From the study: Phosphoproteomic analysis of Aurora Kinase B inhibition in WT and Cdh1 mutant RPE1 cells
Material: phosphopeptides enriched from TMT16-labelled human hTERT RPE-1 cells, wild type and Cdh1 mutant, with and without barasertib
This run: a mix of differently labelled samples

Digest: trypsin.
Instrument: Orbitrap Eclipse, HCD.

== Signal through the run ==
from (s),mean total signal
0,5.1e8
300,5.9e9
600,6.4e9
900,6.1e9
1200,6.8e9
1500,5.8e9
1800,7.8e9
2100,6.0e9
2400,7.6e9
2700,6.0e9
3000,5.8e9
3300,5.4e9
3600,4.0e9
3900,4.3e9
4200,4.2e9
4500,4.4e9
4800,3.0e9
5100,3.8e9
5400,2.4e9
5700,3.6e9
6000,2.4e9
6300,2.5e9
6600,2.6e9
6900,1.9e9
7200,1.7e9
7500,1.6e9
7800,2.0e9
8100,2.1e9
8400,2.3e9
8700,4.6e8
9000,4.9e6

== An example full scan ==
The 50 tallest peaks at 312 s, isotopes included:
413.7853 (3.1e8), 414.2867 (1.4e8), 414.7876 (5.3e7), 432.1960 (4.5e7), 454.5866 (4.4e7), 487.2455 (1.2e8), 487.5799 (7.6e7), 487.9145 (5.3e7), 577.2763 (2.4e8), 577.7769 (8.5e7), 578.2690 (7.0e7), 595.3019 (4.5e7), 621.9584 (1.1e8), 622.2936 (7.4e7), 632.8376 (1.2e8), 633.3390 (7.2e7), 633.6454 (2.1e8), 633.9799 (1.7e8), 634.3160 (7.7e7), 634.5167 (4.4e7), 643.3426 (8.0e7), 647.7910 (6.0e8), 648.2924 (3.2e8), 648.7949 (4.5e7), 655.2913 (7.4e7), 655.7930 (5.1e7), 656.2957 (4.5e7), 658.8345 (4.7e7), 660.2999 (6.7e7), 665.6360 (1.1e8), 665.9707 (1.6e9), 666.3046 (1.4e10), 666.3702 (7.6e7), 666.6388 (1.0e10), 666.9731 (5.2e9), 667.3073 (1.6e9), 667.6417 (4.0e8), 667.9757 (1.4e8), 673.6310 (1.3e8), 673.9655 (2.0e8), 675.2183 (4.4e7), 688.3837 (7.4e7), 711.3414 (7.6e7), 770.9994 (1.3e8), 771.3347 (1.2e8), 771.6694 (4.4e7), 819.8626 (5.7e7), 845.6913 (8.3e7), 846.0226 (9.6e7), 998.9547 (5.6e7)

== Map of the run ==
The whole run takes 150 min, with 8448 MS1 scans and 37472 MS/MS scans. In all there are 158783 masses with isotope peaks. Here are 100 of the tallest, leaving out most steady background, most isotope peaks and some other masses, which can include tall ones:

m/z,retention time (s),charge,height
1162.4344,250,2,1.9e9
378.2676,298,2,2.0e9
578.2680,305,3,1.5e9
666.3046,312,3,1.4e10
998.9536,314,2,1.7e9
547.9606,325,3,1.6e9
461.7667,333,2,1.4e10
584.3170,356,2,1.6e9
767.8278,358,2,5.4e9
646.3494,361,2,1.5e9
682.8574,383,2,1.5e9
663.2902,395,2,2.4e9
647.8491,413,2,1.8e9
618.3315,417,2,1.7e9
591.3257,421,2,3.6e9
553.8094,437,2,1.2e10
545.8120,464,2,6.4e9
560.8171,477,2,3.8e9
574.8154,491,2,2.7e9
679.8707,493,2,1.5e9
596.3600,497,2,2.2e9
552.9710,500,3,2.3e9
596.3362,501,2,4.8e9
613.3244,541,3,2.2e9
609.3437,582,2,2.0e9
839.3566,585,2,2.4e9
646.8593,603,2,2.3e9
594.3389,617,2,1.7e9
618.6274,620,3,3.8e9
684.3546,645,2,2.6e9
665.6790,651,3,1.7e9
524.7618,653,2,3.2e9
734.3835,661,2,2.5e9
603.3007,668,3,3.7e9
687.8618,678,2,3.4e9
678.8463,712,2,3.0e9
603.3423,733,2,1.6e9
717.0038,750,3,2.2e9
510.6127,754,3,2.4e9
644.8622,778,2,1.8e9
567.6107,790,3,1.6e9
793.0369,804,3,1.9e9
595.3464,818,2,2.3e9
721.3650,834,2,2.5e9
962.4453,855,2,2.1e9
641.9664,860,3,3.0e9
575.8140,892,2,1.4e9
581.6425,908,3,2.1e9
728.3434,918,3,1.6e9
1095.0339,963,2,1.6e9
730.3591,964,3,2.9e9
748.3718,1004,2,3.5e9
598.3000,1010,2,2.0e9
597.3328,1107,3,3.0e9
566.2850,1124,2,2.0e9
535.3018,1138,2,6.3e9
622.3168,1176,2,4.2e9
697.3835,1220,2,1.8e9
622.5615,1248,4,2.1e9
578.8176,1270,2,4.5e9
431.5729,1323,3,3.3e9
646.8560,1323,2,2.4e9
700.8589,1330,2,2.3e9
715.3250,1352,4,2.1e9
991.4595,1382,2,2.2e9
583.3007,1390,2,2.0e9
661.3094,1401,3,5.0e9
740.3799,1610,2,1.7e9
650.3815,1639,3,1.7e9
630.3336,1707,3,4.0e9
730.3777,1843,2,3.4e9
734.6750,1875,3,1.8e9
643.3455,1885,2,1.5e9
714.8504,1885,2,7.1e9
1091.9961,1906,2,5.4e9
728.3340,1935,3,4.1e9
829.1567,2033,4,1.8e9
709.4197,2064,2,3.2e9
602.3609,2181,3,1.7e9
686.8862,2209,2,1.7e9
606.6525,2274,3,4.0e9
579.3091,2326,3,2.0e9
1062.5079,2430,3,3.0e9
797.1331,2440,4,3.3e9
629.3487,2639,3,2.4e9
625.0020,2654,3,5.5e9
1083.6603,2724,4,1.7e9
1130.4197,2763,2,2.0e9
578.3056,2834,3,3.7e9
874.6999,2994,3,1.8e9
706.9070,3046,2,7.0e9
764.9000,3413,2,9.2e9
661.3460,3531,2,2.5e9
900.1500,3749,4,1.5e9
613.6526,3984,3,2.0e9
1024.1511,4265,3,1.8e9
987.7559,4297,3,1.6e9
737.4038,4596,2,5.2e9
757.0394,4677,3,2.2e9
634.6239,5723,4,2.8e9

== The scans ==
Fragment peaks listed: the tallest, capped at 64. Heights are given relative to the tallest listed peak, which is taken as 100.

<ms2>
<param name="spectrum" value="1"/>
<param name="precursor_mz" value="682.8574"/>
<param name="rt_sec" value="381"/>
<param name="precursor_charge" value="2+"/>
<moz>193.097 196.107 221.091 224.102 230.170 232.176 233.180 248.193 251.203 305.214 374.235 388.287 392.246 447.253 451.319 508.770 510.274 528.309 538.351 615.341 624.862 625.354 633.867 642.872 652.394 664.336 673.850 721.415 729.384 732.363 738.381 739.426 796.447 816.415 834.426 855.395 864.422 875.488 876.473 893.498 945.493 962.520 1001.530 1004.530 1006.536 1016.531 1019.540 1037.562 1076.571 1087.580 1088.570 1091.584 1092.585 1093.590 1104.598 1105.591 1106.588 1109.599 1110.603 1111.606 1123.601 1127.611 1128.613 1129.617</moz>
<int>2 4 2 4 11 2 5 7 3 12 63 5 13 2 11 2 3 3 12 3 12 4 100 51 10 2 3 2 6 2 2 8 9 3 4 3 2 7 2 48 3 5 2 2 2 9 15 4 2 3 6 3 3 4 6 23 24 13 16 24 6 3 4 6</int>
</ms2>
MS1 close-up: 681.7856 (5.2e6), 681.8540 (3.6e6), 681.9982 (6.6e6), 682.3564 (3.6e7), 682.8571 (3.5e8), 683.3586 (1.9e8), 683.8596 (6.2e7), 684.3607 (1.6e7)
Identified fragments: whole tag = 305.21, y6++ = 447.25, y1 = 451.32, b3-H3PO4 = 528.31, y2 = 538.35, b4-H3PO4 = 615.34, prec-H3PO4++ = 633.87, y3 = 652.39, prec-H2O++ = 673.85, y4-H2O = 721.42, b5-H3PO4 = 729.38, y4 = 739.43, y5 = 796.45, b6-H3PO4 = 816.42, y6-H2O = 875.49, y6-NH3 = 876.47, y6 = 893.50
Peptide matches:
  [TMTpro]-S[Phospho]PGSNSK[TMTpro] (very strong, 99%)

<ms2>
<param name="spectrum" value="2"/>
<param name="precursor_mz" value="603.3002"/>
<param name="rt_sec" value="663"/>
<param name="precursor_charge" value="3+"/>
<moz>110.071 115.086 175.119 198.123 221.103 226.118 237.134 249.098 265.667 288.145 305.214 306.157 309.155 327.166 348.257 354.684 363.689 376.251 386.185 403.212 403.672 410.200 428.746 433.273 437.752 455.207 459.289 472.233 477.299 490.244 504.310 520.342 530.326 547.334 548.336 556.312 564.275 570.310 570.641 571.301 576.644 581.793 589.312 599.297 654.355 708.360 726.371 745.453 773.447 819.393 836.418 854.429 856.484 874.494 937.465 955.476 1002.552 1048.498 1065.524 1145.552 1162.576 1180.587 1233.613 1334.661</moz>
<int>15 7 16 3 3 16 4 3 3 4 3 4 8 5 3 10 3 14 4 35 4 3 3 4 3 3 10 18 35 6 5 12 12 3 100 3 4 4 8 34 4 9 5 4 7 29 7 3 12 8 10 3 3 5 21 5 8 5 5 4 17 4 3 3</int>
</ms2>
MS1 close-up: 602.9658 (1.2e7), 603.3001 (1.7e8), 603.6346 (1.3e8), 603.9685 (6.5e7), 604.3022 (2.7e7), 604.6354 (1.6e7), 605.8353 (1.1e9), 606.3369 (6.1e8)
Identified fragments: Imm-H = 110.07, y1 = 175.12, internal-PQ-CO = 198.12, internal-PQ = 226.12, internal-HV = 237.13, whole tag = 305.21, y2 = 306.16, internal-PQT-H2O = 309.16, internal-PQT = 327.17, a1 = 348.26, y6-H3PO4++ = 354.68, b1 = 376.25, y3-NH3 = 386.19, y3 = 403.21, y6++ = 403.67, b2-H2O = 459.29, y4-H3PO4 = 472.23, b2 = 477.30, a3 = 520.34, b3-H2O = 530.33, b3 = 548.34, b8++ = 570.31, prec-H3PO4+++ = 570.64, y5-H3PO4 = 571.30, y10-H3PO4++ = 581.79, b10-H3PO4++ = 654.36, y6-H3PO4 = 708.36, a5 = 745.45, b5 = 773.45, y7-H3PO4 = 836.42, b6-H2O = 856.48, b6 = 874.49, y8-H3PO4 = 937.47, b7 = 1002.55, y9-H3PO4 = 1065.52, y10-H3PO4 = 1162.58, y11-H3PO4 = 1233.61, y12-H3PO4 = 1334.66
Peptide matches:
  [TMTpro]-ATAPQTQHVS[Phospho]PMR (very strong, 99%)

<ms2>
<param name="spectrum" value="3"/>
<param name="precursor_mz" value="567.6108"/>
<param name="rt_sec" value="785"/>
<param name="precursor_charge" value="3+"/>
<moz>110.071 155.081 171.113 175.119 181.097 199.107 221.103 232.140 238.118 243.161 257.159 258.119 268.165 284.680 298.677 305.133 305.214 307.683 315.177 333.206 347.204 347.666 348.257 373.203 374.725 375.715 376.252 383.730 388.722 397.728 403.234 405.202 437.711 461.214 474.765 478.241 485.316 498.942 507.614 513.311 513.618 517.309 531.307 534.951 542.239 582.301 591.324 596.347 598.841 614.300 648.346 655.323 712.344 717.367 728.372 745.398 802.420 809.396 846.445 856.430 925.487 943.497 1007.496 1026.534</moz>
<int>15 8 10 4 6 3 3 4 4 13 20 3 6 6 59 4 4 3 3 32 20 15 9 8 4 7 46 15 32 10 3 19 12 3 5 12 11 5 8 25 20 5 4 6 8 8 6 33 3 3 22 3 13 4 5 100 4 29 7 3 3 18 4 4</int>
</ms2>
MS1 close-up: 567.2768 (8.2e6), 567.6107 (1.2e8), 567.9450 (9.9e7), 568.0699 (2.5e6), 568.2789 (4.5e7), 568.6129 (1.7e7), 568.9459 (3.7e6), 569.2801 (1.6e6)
Identified fragments: Imm-H = 110.07, internal-PG = 155.08, internal-GI = 171.11, y1 = 175.12, internal-PT-H2O = 181.10, internal-PT = 199.11, y2 = 232.14, b2++ = 257.16, internal-PGI = 268.17, b3-H3PO4++ = 298.68, whole tag = 305.21, y3-CH4SO = 315.18, b4-H3PO4++ = 347.20, b3++ = 347.67, a1 = 348.26, y7-CH4SO++ = 373.20, b1 = 376.25, b5-H3PO4++ = 397.73, y7++ = 405.20, b5-H2O++ = 437.71, b7-H3PO4++ = 474.77, y4-CH4SO = 478.24, a2 = 485.32, b2 = 513.31, b8-H3PO4++ = 531.31, prec-H3PO4+++ = 534.95, y4 = 542.24, y5-CH4SO = 591.32, b3-H3PO4 = 596.35, y11-H3PO4++ = 614.30, y6-CH4SO = 648.35, y5 = 655.32, y6 = 712.34, y7-CH4SO = 745.40, y7 = 809.40, y8-CH4SO = 846.45, y9-CH4SO = 943.50, y9 = 1007.50
Peptide matches:
  [TMTpro]-AHT[Phospho]PTPGIYM[Oxidation]GR (very strong, 99%)

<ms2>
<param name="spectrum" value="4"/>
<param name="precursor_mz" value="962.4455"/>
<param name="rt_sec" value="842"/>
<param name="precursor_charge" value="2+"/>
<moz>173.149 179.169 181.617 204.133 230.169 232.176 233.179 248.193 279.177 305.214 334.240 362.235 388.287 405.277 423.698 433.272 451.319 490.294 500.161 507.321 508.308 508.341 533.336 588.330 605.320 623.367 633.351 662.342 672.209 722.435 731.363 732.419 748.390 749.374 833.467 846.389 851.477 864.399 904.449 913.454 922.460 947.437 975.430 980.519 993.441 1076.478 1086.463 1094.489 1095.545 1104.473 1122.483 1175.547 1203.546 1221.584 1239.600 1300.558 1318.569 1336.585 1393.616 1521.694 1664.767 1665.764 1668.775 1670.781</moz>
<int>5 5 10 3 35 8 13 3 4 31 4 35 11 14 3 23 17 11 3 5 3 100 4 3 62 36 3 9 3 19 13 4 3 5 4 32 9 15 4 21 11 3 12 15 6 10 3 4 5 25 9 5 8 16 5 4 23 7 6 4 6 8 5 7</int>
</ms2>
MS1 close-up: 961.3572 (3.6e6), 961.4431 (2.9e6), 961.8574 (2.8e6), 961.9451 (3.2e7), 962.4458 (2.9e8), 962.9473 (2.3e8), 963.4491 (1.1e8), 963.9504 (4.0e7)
Identified fragments: whole tag = 305.21, a1 = 334.24, b1 = 362.24, a2 = 405.28, b2 = 433.27, y1 = 451.32, b3 = 490.29, y2 = 508.34, b4 = 605.32, y3 = 623.37, b5 = 662.34, y4 = 722.44, b6-H3PO4 = 731.36, y5-H2O = 833.47, b7-H3PO4 = 846.39, y5 = 851.48, prec-H3PO4++ = 913.45, b8-H3PO4 = 975.43, y6 = 980.52, y7 = 1095.55, b9-H3PO4 = 1104.47, b10-H3PO4 = 1203.55, y9-H3PO4 = 1221.58, b11-H3PO4 = 1318.57
Peptide matches:
  [TMTpro]-GAGDGS[Phospho]DEEVDGK[TMTpro] (very strong, 99%)

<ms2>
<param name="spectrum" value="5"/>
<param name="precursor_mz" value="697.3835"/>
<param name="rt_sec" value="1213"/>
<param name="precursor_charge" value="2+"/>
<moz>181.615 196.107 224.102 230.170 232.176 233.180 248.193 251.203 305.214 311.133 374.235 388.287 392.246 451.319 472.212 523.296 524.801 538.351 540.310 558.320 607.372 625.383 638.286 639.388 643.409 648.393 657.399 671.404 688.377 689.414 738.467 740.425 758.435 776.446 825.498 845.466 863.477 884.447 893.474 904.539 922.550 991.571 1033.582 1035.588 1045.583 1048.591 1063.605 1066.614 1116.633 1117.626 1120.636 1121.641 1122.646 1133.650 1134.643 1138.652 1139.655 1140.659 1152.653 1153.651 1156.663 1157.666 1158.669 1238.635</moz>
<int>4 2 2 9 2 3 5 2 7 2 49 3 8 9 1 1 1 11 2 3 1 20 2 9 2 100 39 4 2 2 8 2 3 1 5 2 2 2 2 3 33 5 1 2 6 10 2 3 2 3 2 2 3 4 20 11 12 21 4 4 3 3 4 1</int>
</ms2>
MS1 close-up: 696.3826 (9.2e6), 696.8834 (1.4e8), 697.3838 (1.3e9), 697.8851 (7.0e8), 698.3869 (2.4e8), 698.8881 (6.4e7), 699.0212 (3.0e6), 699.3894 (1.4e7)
Identified fragments: whole tag = 305.21, y1 = 451.32, b1 = 472.21, y2 = 538.35, b3-H3PO4 = 558.32, y3-H2O = 607.37, y3 = 625.38, b3-H2O = 638.29, prec-H3PO4++ = 648.39, b4-H3PO4 = 671.40, prec-H2O++ = 688.38, y4 = 738.47, b5-H3PO4 = 758.44, y5 = 825.50, b6-H3PO4 = 845.47, y6-H2O = 904.54, y6 = 922.55
Peptide matches:
  [TMTpro]-S[Phospho]PSLSSK[TMTpro] (very strong, 99%)

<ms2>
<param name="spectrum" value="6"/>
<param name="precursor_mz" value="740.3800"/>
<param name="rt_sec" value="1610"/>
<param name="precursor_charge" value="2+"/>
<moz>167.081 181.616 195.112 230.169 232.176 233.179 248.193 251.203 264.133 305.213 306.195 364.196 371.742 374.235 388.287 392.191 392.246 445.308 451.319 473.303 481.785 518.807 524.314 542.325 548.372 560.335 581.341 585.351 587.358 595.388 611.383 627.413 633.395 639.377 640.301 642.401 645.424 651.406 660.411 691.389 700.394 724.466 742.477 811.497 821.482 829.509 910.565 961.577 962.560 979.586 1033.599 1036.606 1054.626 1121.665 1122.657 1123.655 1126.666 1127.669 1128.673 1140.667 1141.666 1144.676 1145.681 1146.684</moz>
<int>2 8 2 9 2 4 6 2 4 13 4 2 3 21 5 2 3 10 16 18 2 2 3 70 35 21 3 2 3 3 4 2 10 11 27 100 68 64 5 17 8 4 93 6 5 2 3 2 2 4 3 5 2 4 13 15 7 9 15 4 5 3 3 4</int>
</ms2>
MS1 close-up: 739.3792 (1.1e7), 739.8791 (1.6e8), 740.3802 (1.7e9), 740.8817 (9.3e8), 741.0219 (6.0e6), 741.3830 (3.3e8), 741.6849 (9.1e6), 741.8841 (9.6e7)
Identified fragments: whole tag = 305.21, y4++ = 371.74, y1 = 451.32, b2-H3PO4 = 473.30, y2 = 548.37, y3-H2O = 627.41, b3-H3PO4 = 640.30, y3 = 645.42, prec-H3PO4++ = 691.39, y4-H2O = 724.47, y4 = 742.48, y5-H3PO4 = 811.50, y6-H3PO4 = 910.57
Peptide matches:
  [TMTpro]-S[Phospho]VS[Phospho]PPPK[TMTpro] (very strong, 99%)

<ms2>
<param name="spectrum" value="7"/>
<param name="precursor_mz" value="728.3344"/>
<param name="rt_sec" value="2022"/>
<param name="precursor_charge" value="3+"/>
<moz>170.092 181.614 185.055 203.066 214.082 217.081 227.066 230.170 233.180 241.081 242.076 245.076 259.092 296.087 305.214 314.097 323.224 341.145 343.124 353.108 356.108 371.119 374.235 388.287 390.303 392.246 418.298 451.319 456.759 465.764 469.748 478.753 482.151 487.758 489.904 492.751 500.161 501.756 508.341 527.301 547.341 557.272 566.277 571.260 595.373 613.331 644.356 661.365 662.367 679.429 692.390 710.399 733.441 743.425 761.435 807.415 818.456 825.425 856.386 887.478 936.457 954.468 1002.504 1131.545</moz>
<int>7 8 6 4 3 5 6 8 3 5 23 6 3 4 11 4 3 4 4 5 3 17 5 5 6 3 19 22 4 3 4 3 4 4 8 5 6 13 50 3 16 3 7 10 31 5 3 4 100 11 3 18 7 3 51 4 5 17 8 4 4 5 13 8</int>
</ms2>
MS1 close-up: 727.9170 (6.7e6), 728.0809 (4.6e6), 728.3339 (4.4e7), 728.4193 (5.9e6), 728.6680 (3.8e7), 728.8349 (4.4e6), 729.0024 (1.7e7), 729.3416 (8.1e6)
Identified fragments: internal-DS-H2O = 185.06, internal-DS = 203.07, internal-ED-CO = 217.08, internal-ED-H2O = 227.07, internal-EE-H2O = 241.08, internal-ED = 245.08, internal-EE = 259.09, whole tag = 305.21, a1 = 390.30, b1 = 418.30, y1 = 451.32, y2 = 508.34, b2 = 547.34, y3 = 595.37, b3-H2O = 644.36, b3 = 662.37, y4-H2O = 692.39, y4 = 710.40, a4 = 733.44, b4-H2O = 743.43, b4 = 761.44, y5-H2O = 807.42, b5 = 818.46, y5 = 825.43, b6-H3PO4 = 887.48, y6-H2O = 936.46, y6 = 954.47, b7-H3PO4 = 1002.50, b8-H3PO4 = 1131.55
Peptide matches:
  [TMTpro]-IEDVGS[Phospho]DEEDDSGK[TMTpro] (very strong, 99%)

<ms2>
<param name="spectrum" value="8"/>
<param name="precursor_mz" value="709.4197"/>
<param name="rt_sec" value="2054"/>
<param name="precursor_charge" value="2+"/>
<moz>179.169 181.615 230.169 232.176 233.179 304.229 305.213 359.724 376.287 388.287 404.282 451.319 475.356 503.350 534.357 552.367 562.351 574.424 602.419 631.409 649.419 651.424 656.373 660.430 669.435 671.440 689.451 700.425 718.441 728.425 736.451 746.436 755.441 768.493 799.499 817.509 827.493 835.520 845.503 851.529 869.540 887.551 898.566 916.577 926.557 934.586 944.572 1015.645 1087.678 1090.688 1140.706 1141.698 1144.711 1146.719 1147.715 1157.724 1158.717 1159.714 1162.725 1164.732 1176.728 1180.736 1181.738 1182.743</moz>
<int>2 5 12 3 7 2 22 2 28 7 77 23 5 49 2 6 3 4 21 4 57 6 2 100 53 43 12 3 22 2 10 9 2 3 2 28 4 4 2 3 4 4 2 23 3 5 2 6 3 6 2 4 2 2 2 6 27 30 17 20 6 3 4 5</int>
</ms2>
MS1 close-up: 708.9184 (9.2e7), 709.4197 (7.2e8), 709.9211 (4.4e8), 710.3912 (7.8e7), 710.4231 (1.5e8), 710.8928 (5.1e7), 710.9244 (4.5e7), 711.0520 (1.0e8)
Identified fragments: whole tag = 305.21, y4-H3PO4++ = 359.72, a1 = 376.29, b1 = 404.28, y1 = 451.32, a2 = 475.36, b2 = 503.35, y2-H2O = 534.36, y2 = 552.37, a3 = 574.42, b3 = 602.42, y3-H2O = 631.41, y3 = 649.42, prec-H3PO4++ = 660.43, b4-H3PO4 = 671.44, y4-H3PO4 = 718.44, b5-H3PO4 = 768.49, y5-H3PO4 = 817.51, b6-H3PO4 = 869.54, y6-H3PO4 = 916.58
Peptide matches:
  [TMTpro]-VVVS[Phospho]PTK[TMTpro] (very strong, 99%)

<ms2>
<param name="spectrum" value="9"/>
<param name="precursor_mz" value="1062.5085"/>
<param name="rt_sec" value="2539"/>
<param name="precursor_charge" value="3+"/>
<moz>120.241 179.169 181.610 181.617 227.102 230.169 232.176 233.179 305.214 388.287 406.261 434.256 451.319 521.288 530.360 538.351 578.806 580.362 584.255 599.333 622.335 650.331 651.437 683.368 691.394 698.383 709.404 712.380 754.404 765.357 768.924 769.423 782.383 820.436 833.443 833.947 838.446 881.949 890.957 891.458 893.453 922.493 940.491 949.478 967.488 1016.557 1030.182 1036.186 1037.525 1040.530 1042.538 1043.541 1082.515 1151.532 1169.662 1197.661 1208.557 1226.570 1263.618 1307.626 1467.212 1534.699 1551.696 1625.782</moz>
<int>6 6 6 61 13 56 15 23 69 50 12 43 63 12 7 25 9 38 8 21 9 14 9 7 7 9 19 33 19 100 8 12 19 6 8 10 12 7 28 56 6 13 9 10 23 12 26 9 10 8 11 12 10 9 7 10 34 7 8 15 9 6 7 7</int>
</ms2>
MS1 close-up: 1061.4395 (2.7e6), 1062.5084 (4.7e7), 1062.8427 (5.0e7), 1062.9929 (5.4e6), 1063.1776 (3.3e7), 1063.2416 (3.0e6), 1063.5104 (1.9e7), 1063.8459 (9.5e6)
Identified fragments: internal-PE = 227.10, whole tag = 305.21, a1 = 406.26, b1 = 434.26, y1 = 451.32, b2 = 521.29, internal-K[TMTpro]P = 530.36, y2 = 580.36, internal-PEIED = 584.26, b5++ = 599.33, a3 = 622.34, b3 = 650.33, y3-H2O = 691.39, y3 = 709.40, b7++ = 712.38, b4 = 765.36, b8++ = 768.92, b8++ M+1 = 769.42, y4-H2O = 820.44, b9++ = 833.44, b9++ M+1 = 833.95, y4 = 838.45, b10-H2O++ = 881.95, b10++ = 890.96, b10++ M+1 = 891.46, b11++ = 940.49, y5-H2O = 949.48, y5 = 967.49, y6 = 1082.52, y7-H3PO4 = 1151.53, a5 = 1169.66, b5 = 1197.66, y8-H3PO4 = 1208.56, y9-H3PO4 = 1307.63, y11-H3PO4 = 1551.70
Peptide matches:
  [TMTpro]-ESEDK[TMTpro]PEIEDVGS[Phospho]DEEEEK[TMTpro] (very strong, 99%)

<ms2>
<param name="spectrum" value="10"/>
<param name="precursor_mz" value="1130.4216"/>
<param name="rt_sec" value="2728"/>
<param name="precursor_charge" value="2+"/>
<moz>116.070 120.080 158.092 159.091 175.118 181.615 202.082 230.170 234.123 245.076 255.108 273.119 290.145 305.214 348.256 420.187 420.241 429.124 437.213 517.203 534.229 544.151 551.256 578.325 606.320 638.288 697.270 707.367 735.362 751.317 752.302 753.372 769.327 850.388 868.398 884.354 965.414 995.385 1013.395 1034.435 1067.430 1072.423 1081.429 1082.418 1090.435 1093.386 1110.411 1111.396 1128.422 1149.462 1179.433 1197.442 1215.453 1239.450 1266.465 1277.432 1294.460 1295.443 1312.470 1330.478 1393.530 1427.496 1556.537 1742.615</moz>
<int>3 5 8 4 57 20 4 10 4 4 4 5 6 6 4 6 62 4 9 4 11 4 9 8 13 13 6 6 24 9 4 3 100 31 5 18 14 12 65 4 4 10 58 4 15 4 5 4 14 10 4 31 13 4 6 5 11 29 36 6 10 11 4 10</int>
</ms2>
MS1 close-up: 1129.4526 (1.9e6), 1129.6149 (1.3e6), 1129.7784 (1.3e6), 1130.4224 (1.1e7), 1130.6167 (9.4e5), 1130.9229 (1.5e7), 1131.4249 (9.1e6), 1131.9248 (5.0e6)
Identified fragments: Imm-F = 120.08, y1-NH3 = 158.09, Imm-W = 159.09, y1 = 175.12, internal-SN = 202.08, internal-ED = 245.08, y2-NH3 = 273.12, y2 = 290.15, whole tag = 305.21, y3-NH3 = 420.19, b1 = 420.24, y3 = 437.21, y4-NH3 = 534.23, y4 = 551.26, a2 = 578.33, b2 = 606.32, y5 = 638.29, a3 = 707.37, b3 = 735.36, y6-H2O = 751.32, y6-NH3 = 752.30, y6 = 769.33, b4 = 850.39, y7 = 884.35, b5 = 965.41, y8-H2O = 995.39, y8 = 1013.40, b6-H3PO4 = 1034.44, prec-H3PO4++ = 1081.43, y9-H2O = 1110.41, y9-NH3 = 1111.40, y9 = 1128.42, b7-H3PO4 = 1149.46, y10-H3PO4 = 1197.44, y11-H3PO4 = 1312.47, b9-H3PO4 = 1393.53, y12-H3PO4 = 1427.50, y13-H3PO4 = 1556.54, y14-H3PO4 = 1742.62
Peptide matches:
  [TMTpro]-DWEDDS[Phospho]DEDMSNFDR (very strong, 99%)

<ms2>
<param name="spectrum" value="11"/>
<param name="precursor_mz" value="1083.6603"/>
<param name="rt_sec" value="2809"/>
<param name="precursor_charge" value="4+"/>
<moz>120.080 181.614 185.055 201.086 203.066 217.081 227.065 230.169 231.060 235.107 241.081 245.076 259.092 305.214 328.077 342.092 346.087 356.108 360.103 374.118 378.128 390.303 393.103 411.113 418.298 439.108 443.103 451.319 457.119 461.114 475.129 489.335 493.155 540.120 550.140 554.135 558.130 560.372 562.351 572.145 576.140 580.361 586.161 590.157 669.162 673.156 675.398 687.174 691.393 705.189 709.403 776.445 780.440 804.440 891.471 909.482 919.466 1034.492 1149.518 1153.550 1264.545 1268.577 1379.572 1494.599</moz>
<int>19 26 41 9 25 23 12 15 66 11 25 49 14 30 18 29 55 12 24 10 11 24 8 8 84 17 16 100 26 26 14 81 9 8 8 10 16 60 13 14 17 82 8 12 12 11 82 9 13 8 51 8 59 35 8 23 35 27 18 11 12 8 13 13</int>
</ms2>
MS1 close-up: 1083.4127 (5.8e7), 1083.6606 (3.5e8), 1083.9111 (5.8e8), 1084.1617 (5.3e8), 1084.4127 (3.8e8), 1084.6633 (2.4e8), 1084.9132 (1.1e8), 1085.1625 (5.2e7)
Identified fragments: Imm-F = 120.08, internal-EA = 201.09, internal-DD-CO = 203.07, internal-DE-CO = 217.08, internal-DE-H2O = 227.07, internal-DD = 231.06, internal-EE-H2O = 241.08, internal-DE = 245.08, internal-EE = 259.09, whole tag = 305.21, internal-DED-H2O = 342.09, internal-DDD = 346.09, internal-DEE-H2O = 356.11, internal-DED = 360.10, internal-DEE = 374.12, internal-DDF = 378.13, a1 = 390.30, b1 = 418.30, y1 = 451.32, internal-DDDD = 461.11, internal-DEDD = 475.13, b2 = 489.34, internal-DDDF = 493.16, b3 = 560.37, y2-H2O = 562.35, y2 = 580.36, b4 = 675.40, y3-H2O = 691.39, y3 = 709.40, a5 = 776.45, y4 = 780.44, b5 = 804.44, y5-H2O = 891.47, y5 = 909.48, b6 = 919.47, b7 = 1034.49, b8 = 1149.52, y7 = 1153.55, b9 = 1264.55, y8 = 1268.58, b10 = 1379.57, b11 = 1494.60
Peptide matches:
  [TMTpro]-LAADEDDDDDDEEDDDEDDDDDDFDDEEAEEK[TMTpro] (very strong, 99%)

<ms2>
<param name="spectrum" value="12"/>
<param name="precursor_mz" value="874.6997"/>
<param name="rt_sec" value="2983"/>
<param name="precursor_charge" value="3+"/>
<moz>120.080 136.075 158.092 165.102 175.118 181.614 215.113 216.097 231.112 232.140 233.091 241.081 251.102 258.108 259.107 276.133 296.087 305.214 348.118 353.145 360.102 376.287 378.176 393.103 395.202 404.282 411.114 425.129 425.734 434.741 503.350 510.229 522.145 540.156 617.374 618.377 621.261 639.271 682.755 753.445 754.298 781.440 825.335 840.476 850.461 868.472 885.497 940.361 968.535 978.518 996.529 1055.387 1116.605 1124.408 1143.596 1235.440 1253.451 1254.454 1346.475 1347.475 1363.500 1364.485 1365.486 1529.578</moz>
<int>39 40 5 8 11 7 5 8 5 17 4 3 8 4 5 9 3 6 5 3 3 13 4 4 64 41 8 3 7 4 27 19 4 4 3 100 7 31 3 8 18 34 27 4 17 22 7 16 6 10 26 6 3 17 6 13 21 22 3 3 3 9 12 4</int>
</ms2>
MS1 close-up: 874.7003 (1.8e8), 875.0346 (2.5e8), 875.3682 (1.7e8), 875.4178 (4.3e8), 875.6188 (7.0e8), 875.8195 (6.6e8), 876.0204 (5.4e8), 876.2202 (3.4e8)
Identified fragments: Imm-F = 120.08, Imm-Y = 136.08, y1-NH3 = 158.09, y1 = 175.12, y2-NH3 = 215.11, internal-SQ = 216.10, y2 = 232.14, internal-YS-H2O = 233.09, internal-YS = 251.10, internal-QE = 258.11, internal-QF = 276.13, whole tag = 305.21, internal-DED = 360.10, a1 = 376.29, y3-NH3 = 378.18, y3 = 395.20, b1 = 404.28, b2 = 503.35, y4 = 510.23, b3 = 618.38, y5-H2O = 621.26, y5 = 639.27, a4 = 753.45, y6 = 754.30, b4 = 781.44, y7 = 825.34, a5 = 840.48, b5-H2O = 850.46, b5 = 868.47, y8 = 940.36, a6 = 968.54, b6-H2O = 978.52, b6 = 996.53, y9 = 1055.39, y10-H3PO4 = 1124.41, b7 = 1143.60, y11-H3PO4 = 1253.45, y11-H3PO4 M+1 = 1254.45
Peptide matches:
  [TMTpro]-VVDYSQFQES[Phospho]DDADEDYGR (very strong, 99%)

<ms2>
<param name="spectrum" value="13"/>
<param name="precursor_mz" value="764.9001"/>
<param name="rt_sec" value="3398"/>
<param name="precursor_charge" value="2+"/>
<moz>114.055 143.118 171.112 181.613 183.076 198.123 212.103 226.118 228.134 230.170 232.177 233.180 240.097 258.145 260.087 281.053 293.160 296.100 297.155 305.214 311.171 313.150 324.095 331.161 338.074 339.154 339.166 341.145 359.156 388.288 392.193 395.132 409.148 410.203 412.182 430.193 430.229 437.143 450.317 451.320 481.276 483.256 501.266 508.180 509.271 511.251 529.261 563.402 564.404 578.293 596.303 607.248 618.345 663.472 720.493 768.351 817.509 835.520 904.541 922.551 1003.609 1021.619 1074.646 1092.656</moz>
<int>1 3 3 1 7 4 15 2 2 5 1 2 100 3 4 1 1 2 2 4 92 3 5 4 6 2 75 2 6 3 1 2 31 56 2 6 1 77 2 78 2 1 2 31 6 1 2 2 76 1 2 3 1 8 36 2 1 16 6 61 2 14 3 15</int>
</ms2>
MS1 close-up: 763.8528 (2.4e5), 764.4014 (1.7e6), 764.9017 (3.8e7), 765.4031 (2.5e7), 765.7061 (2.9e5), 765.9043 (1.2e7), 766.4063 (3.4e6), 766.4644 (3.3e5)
Identified fragments: b1 = 114.06, internal-VA-CO = 143.12, internal-VA = 171.11, b2-H3PO4 = 183.08, internal-GVA = 228.13, b3-H3PO4 = 240.10, internal-AVS = 258.15, internal-SDG = 260.09, b2 = 281.05, whole tag = 305.21, internal-S[Phospho]GV = 324.10, b3 = 338.07, b4-H3PO4 = 339.17, internal-VSDG = 359.16, internal-S[Phospho]GVA = 395.13, a4 = 409.15, b5-H3PO4 = 410.20, b4 = 437.14, y1 = 451.32, b5 = 508.18, b6-H3PO4 = 509.27, y2 = 564.40, b7-H3PO4 = 596.30, b6 = 607.25, y3 = 663.47, y4 = 720.49, b9-H3PO4 = 768.35, y5-H2O = 817.51, y5 = 835.52, y6-H2O = 904.54, y6 = 922.55, y7-H2O = 1003.61, y7 = 1021.62, y8-H2O = 1074.65, y8 = 1092.66
Peptide matches:
  [Acetyl]-AS[Phospho]GVAVSDGVIK[TMTpro] (very strong, 99%)

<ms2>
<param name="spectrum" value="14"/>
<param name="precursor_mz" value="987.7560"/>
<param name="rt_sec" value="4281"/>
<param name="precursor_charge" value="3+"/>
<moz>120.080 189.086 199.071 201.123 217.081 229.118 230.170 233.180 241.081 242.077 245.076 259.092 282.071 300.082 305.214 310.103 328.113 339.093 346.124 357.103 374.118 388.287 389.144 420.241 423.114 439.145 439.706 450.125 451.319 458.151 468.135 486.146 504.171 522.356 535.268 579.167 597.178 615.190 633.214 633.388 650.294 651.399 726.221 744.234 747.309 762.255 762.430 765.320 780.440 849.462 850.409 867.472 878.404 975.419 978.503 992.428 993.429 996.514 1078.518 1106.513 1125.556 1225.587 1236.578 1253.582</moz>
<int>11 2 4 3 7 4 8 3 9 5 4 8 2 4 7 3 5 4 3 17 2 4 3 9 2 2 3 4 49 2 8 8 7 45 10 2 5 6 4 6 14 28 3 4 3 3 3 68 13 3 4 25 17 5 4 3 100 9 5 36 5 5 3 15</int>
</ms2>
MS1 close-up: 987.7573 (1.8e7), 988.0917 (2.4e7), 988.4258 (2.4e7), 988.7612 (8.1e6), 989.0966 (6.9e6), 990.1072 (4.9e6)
Identified fragments: Imm-F = 120.08, internal-ES-CO = 189.09, internal-ES-H2O = 199.07, internal-DI-CO = 201.12, internal-ES = 217.08, internal-DI = 229.12, internal-EE-H2O = 241.08, internal-DE = 245.08, internal-EE = 259.09, whole tag = 305.21, internal-EES-H2O = 328.11, internal-EES = 346.12, internal-DEE = 374.12, b1 = 420.24, y1 = 451.32, y2 = 522.36, b2 = 535.27, y3-H2O = 633.39, b3 = 650.29, y3 = 651.40, b4-H2O = 747.31, y4-H2O = 762.43, b4 = 765.32, y4 = 780.44, y5-H2O = 849.46, a5 = 850.41, y5 = 867.47, b5 = 878.40, b6-H2O = 975.42, y6-H2O = 978.50, b6 = 993.43, y6 = 996.51, a7 = 1078.52, b7 = 1106.51, y7 = 1125.56, a8 = 1225.59, y8-H2O = 1236.58, b8 = 1253.58
Peptide matches:
  [TMTpro]-DDDDIDLFGS[Phospho]DDEEESEEAK[TMTpro] (very strong, 99%)

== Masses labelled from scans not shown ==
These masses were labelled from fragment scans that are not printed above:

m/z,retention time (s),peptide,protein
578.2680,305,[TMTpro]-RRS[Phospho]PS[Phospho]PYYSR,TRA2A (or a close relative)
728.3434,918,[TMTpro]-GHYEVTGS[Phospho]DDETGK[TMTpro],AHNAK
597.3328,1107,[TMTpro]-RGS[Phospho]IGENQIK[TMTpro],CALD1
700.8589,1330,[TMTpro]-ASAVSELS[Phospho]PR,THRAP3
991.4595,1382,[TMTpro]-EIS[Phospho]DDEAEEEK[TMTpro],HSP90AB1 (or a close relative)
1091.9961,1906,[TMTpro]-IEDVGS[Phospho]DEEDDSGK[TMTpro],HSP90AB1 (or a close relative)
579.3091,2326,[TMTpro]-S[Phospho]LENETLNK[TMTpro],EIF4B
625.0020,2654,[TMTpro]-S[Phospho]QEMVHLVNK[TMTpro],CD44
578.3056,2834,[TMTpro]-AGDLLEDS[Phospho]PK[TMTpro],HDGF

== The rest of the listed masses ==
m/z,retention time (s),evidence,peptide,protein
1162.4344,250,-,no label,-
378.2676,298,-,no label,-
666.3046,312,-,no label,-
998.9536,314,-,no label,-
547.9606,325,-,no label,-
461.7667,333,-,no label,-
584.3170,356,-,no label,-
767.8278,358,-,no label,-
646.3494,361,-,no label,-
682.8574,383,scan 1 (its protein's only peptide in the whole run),[TMTpro]-S[Phospho]PGSNSK[TMTpro],GTF2I (rests on one peptide)
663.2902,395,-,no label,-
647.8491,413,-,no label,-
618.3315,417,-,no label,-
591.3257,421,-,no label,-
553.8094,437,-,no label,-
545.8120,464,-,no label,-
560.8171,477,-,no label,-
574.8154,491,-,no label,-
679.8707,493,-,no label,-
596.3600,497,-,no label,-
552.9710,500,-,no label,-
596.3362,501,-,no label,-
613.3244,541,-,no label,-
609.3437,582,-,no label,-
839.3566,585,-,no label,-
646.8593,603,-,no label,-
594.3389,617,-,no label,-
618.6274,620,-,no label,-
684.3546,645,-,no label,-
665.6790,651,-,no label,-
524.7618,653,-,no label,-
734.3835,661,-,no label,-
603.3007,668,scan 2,[TMTpro]-ATAPQTQHVS[Phospho]PMR,EEF1D
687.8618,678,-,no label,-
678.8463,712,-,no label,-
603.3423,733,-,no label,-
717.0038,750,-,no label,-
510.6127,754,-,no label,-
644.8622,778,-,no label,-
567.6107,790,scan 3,[TMTpro]-AHT[Phospho]PTPGIYM[Oxidation]GR,TRA2A
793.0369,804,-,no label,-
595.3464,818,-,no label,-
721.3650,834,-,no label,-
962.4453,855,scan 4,[TMTpro]-GAGDGS[Phospho]DEEVDGK[TMTpro],MYH9
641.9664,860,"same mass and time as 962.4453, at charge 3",[TMTpro]-GAGDGS[Phospho]DEEVDGK[TMTpro],MYH9
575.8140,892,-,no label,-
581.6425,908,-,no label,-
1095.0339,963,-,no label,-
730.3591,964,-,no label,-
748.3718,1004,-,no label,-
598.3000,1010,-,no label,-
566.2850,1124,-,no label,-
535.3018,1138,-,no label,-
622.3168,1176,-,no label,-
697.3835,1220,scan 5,[TMTpro]-S[Phospho]PSLSSK[TMTpro],SRRM1 (or a close relative)
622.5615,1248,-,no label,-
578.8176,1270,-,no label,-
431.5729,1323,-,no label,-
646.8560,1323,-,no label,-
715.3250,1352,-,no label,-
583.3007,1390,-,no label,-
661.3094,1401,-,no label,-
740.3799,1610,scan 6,[TMTpro]-S[Phospho]VS[Phospho]PPPK[TMTpro],SRSF6
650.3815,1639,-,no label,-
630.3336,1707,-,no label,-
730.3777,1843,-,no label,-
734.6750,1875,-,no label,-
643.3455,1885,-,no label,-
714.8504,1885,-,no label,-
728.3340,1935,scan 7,[TMTpro]-IEDVGS[Phospho]DEEDDSGK[TMTpro],HSP90AB1 (or a close relative)
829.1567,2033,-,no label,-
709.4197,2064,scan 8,[TMTpro]-VVVS[Phospho]PTK[TMTpro],NCL
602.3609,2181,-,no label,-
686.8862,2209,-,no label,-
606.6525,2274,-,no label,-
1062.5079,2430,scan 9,[TMTpro]-ESEDK[TMTpro]PEIEDVGS[Phospho]DEEEEK[TMTpro],HSP90AA1
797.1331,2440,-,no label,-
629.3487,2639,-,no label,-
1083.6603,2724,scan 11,[TMTpro]-LAADEDDDDDDEEDDDEDDDDDDFDDEEAEEK[TMTpro],NPM1
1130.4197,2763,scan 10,[TMTpro]-DWEDDS[Phospho]DEDMSNFDR,PTGES3
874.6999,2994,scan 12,[TMTpro]-VVDYSQFQES[Phospho]DDADEDYGR,NUCKS1
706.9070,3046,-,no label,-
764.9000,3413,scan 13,[Acetyl]-AS[Phospho]GVAVSDGVIK[TMTpro],CFL1
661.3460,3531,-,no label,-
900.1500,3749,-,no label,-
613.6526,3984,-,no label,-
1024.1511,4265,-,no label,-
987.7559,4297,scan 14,[TMTpro]-DDDDIDLFGS[Phospho]DDEEESEEAK[TMTpro],EEF1B2
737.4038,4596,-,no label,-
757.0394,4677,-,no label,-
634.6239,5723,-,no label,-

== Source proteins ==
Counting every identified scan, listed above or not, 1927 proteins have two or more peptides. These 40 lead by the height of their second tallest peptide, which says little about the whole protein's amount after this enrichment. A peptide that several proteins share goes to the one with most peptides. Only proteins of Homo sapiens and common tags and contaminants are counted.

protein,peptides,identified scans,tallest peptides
"Heat shock protein HSP 90-beta (HSP90AB1, P08238)",16,43,5.4e9 2.2e9 1.1e8
"Nuclear ubiquitous casein and cyclin-dependent kinase substrate 1 (NUCKS1, Q9H1E3)",18,46,2.1e9 1.8e9 8.0e8
"Transformer-2 protein homolog alpha (TRA2A, Q13595)",9,17,1.6e9 1.5e9 9.8e8
"Heat shock protein HSP 90-alpha (HSP90AA1, P07900)",25,59,3.0e9 1.4e9 1.3e9
"Thyroid hormone receptor-associated protein 3 (THRAP3, Q9Y2W1)",18,28,2.3e9 1.4e9 3.0e8
"Neuroblast differentiation-associated protein AHNAK (AHNAK, Q09666)",69,166,1.6e9 1.3e9 9.2e8
"Bcl-2-associated transcription factor 1 (BCLAF1, Q9NYF8)",20,59,1.9e9 1.2e9 7.9e8
"RNA-binding protein 39 (RBM39, Q14498)",4,10,2.2e9 1.2e9 4.7e7
"Eukaryotic translation initiation factor 3 subunit C-like protein (EIF3CL, B5ME19) (or a close relative)",9,13,1.3e9 1.1e9 1.8e8
"Caveolin-1 (CAV1, Q03135)",3,9,1.2e9 1.0e9 9.5e6
"Serine/arginine repetitive matrix protein 1 (SRRM1, Q8IYB3)",36,83,1.8e9 9.8e8 6.1e8
"Delta(14)-sterol reductase LBR (LBR, Q14739)",3,3,1.1e9 7.6e8 0
"Serine/arginine repetitive matrix protein 2 (SRRM2, Q9UQ35)",96,209,1.1e9 7.2e8 7.0e8
"Microtubule-associated protein 1B (MAP1B, P46821)",61,181,8.8e8 6.1e8 5.3e8
"Vimentin (VIM, P08670)",42,138,1.3e9 6.0e8 3.6e8
"Myosin-9 (MYH9, P35579)",55,84,2.1e9 5.8e8 1.3e8
"Calnexin (CANX, P27824)",9,21,7.0e8 5.7e8 3.6e8
"cAMP-dependent protein kinase type I-alpha regulatory subunit (PRKAR1A, P10644)",3,10,4.7e8 4.3e8 1.3e6
"Eukaryotic translation initiation factor 5B (EIF5B, O60841)",11,32,5.7e8 4.2e8 2.3e8
"Proteasome subunit alpha type-3 (PSMA3, P25788)",2,10,7.0e8 4.1e8
"LIM domain only protein 7 (LMO7, Q8WWI1)",28,69,5.2e8 4.0e8 3.5e8
"TP53-binding protein 1 (TP53BP1, Q12888)",31,52,4.5e8 4.0e8 5.3e7
"Elongation factor 1-beta (EEF1B2, P24534)",8,36,1.6e9 3.9e8 1.8e8
"Serine/arginine-rich splicing factor 6 (SRSF6, Q13247)",5,11,1.7e9 3.9e8 1.0e7
"Nucleophosmin (NPM1, P06748)",32,136,1.7e9 3.7e8 1.5e8
"Myristoylated alanine-rich C-kinase substrate (MARCKS, P29966)",11,57,7.4e8 3.5e8 3.4e8
"Microtubule-associated protein 1A (MAP1A, P78559)",33,76,1.1e9 3.4e8 2.7e8
"Zinc finger CCCH domain-containing protein 13 (ZC3H13, Q5T200)",23,35,3.3e8 3.3e8 1.1e8
"GRB10-interacting GYF protein 2 (GIGYF2, Q6Y7W6)",9,14,4.1e8 3.2e8 8.3e7
"Zyxin (ZYX, Q15942)",5,10,3.7e8 3.2e8 1.1e8
"Heterogeneous nuclear ribonucleoproteins C1/C2 (HNRNPC, P07910)",16,70,3.9e8 3.1e8 2.5e8
"Coiled-coil domain-containing protein 86 (CCDC86, Q9H6F5)",9,17,8.7e8 3.1e8 1.2e8
"Zinc finger Ran-binding domain-containing protein 2 (ZRANB2, O95218)",7,16,6.6e8 3.0e8 7.6e7
"Actin, cytoplasmic 2 (ACTG1, P63261)",21,142,3.7e8 2.9e8 1.7e8
"Beta-2-syntrophin (SNTB2, Q13425)",7,13,3.2e8 2.9e8 4.2e7
"Hepatoma-derived growth factor (HDGF, P51858)",6,44,3.7e9 2.8e8 1.1e8
"Eukaryotic translation initiation factor 4 gamma 1 (EIF4G1, Q04637)",7,10,5.0e8 2.8e8 1.4e7
"Ataxin-2-like protein (ATXN2L, Q8WWM7)",11,24,3.1e8 2.6e8 5.5e7
"Serine/arginine-rich splicing factor 9 (SRSF9, Q13242)",3,9,8.0e8 2.6e8 7.8e7
"Tensin-1 (TNS1, Q9HBL0)",25,42,4.9e8 2.3e8 1.1e8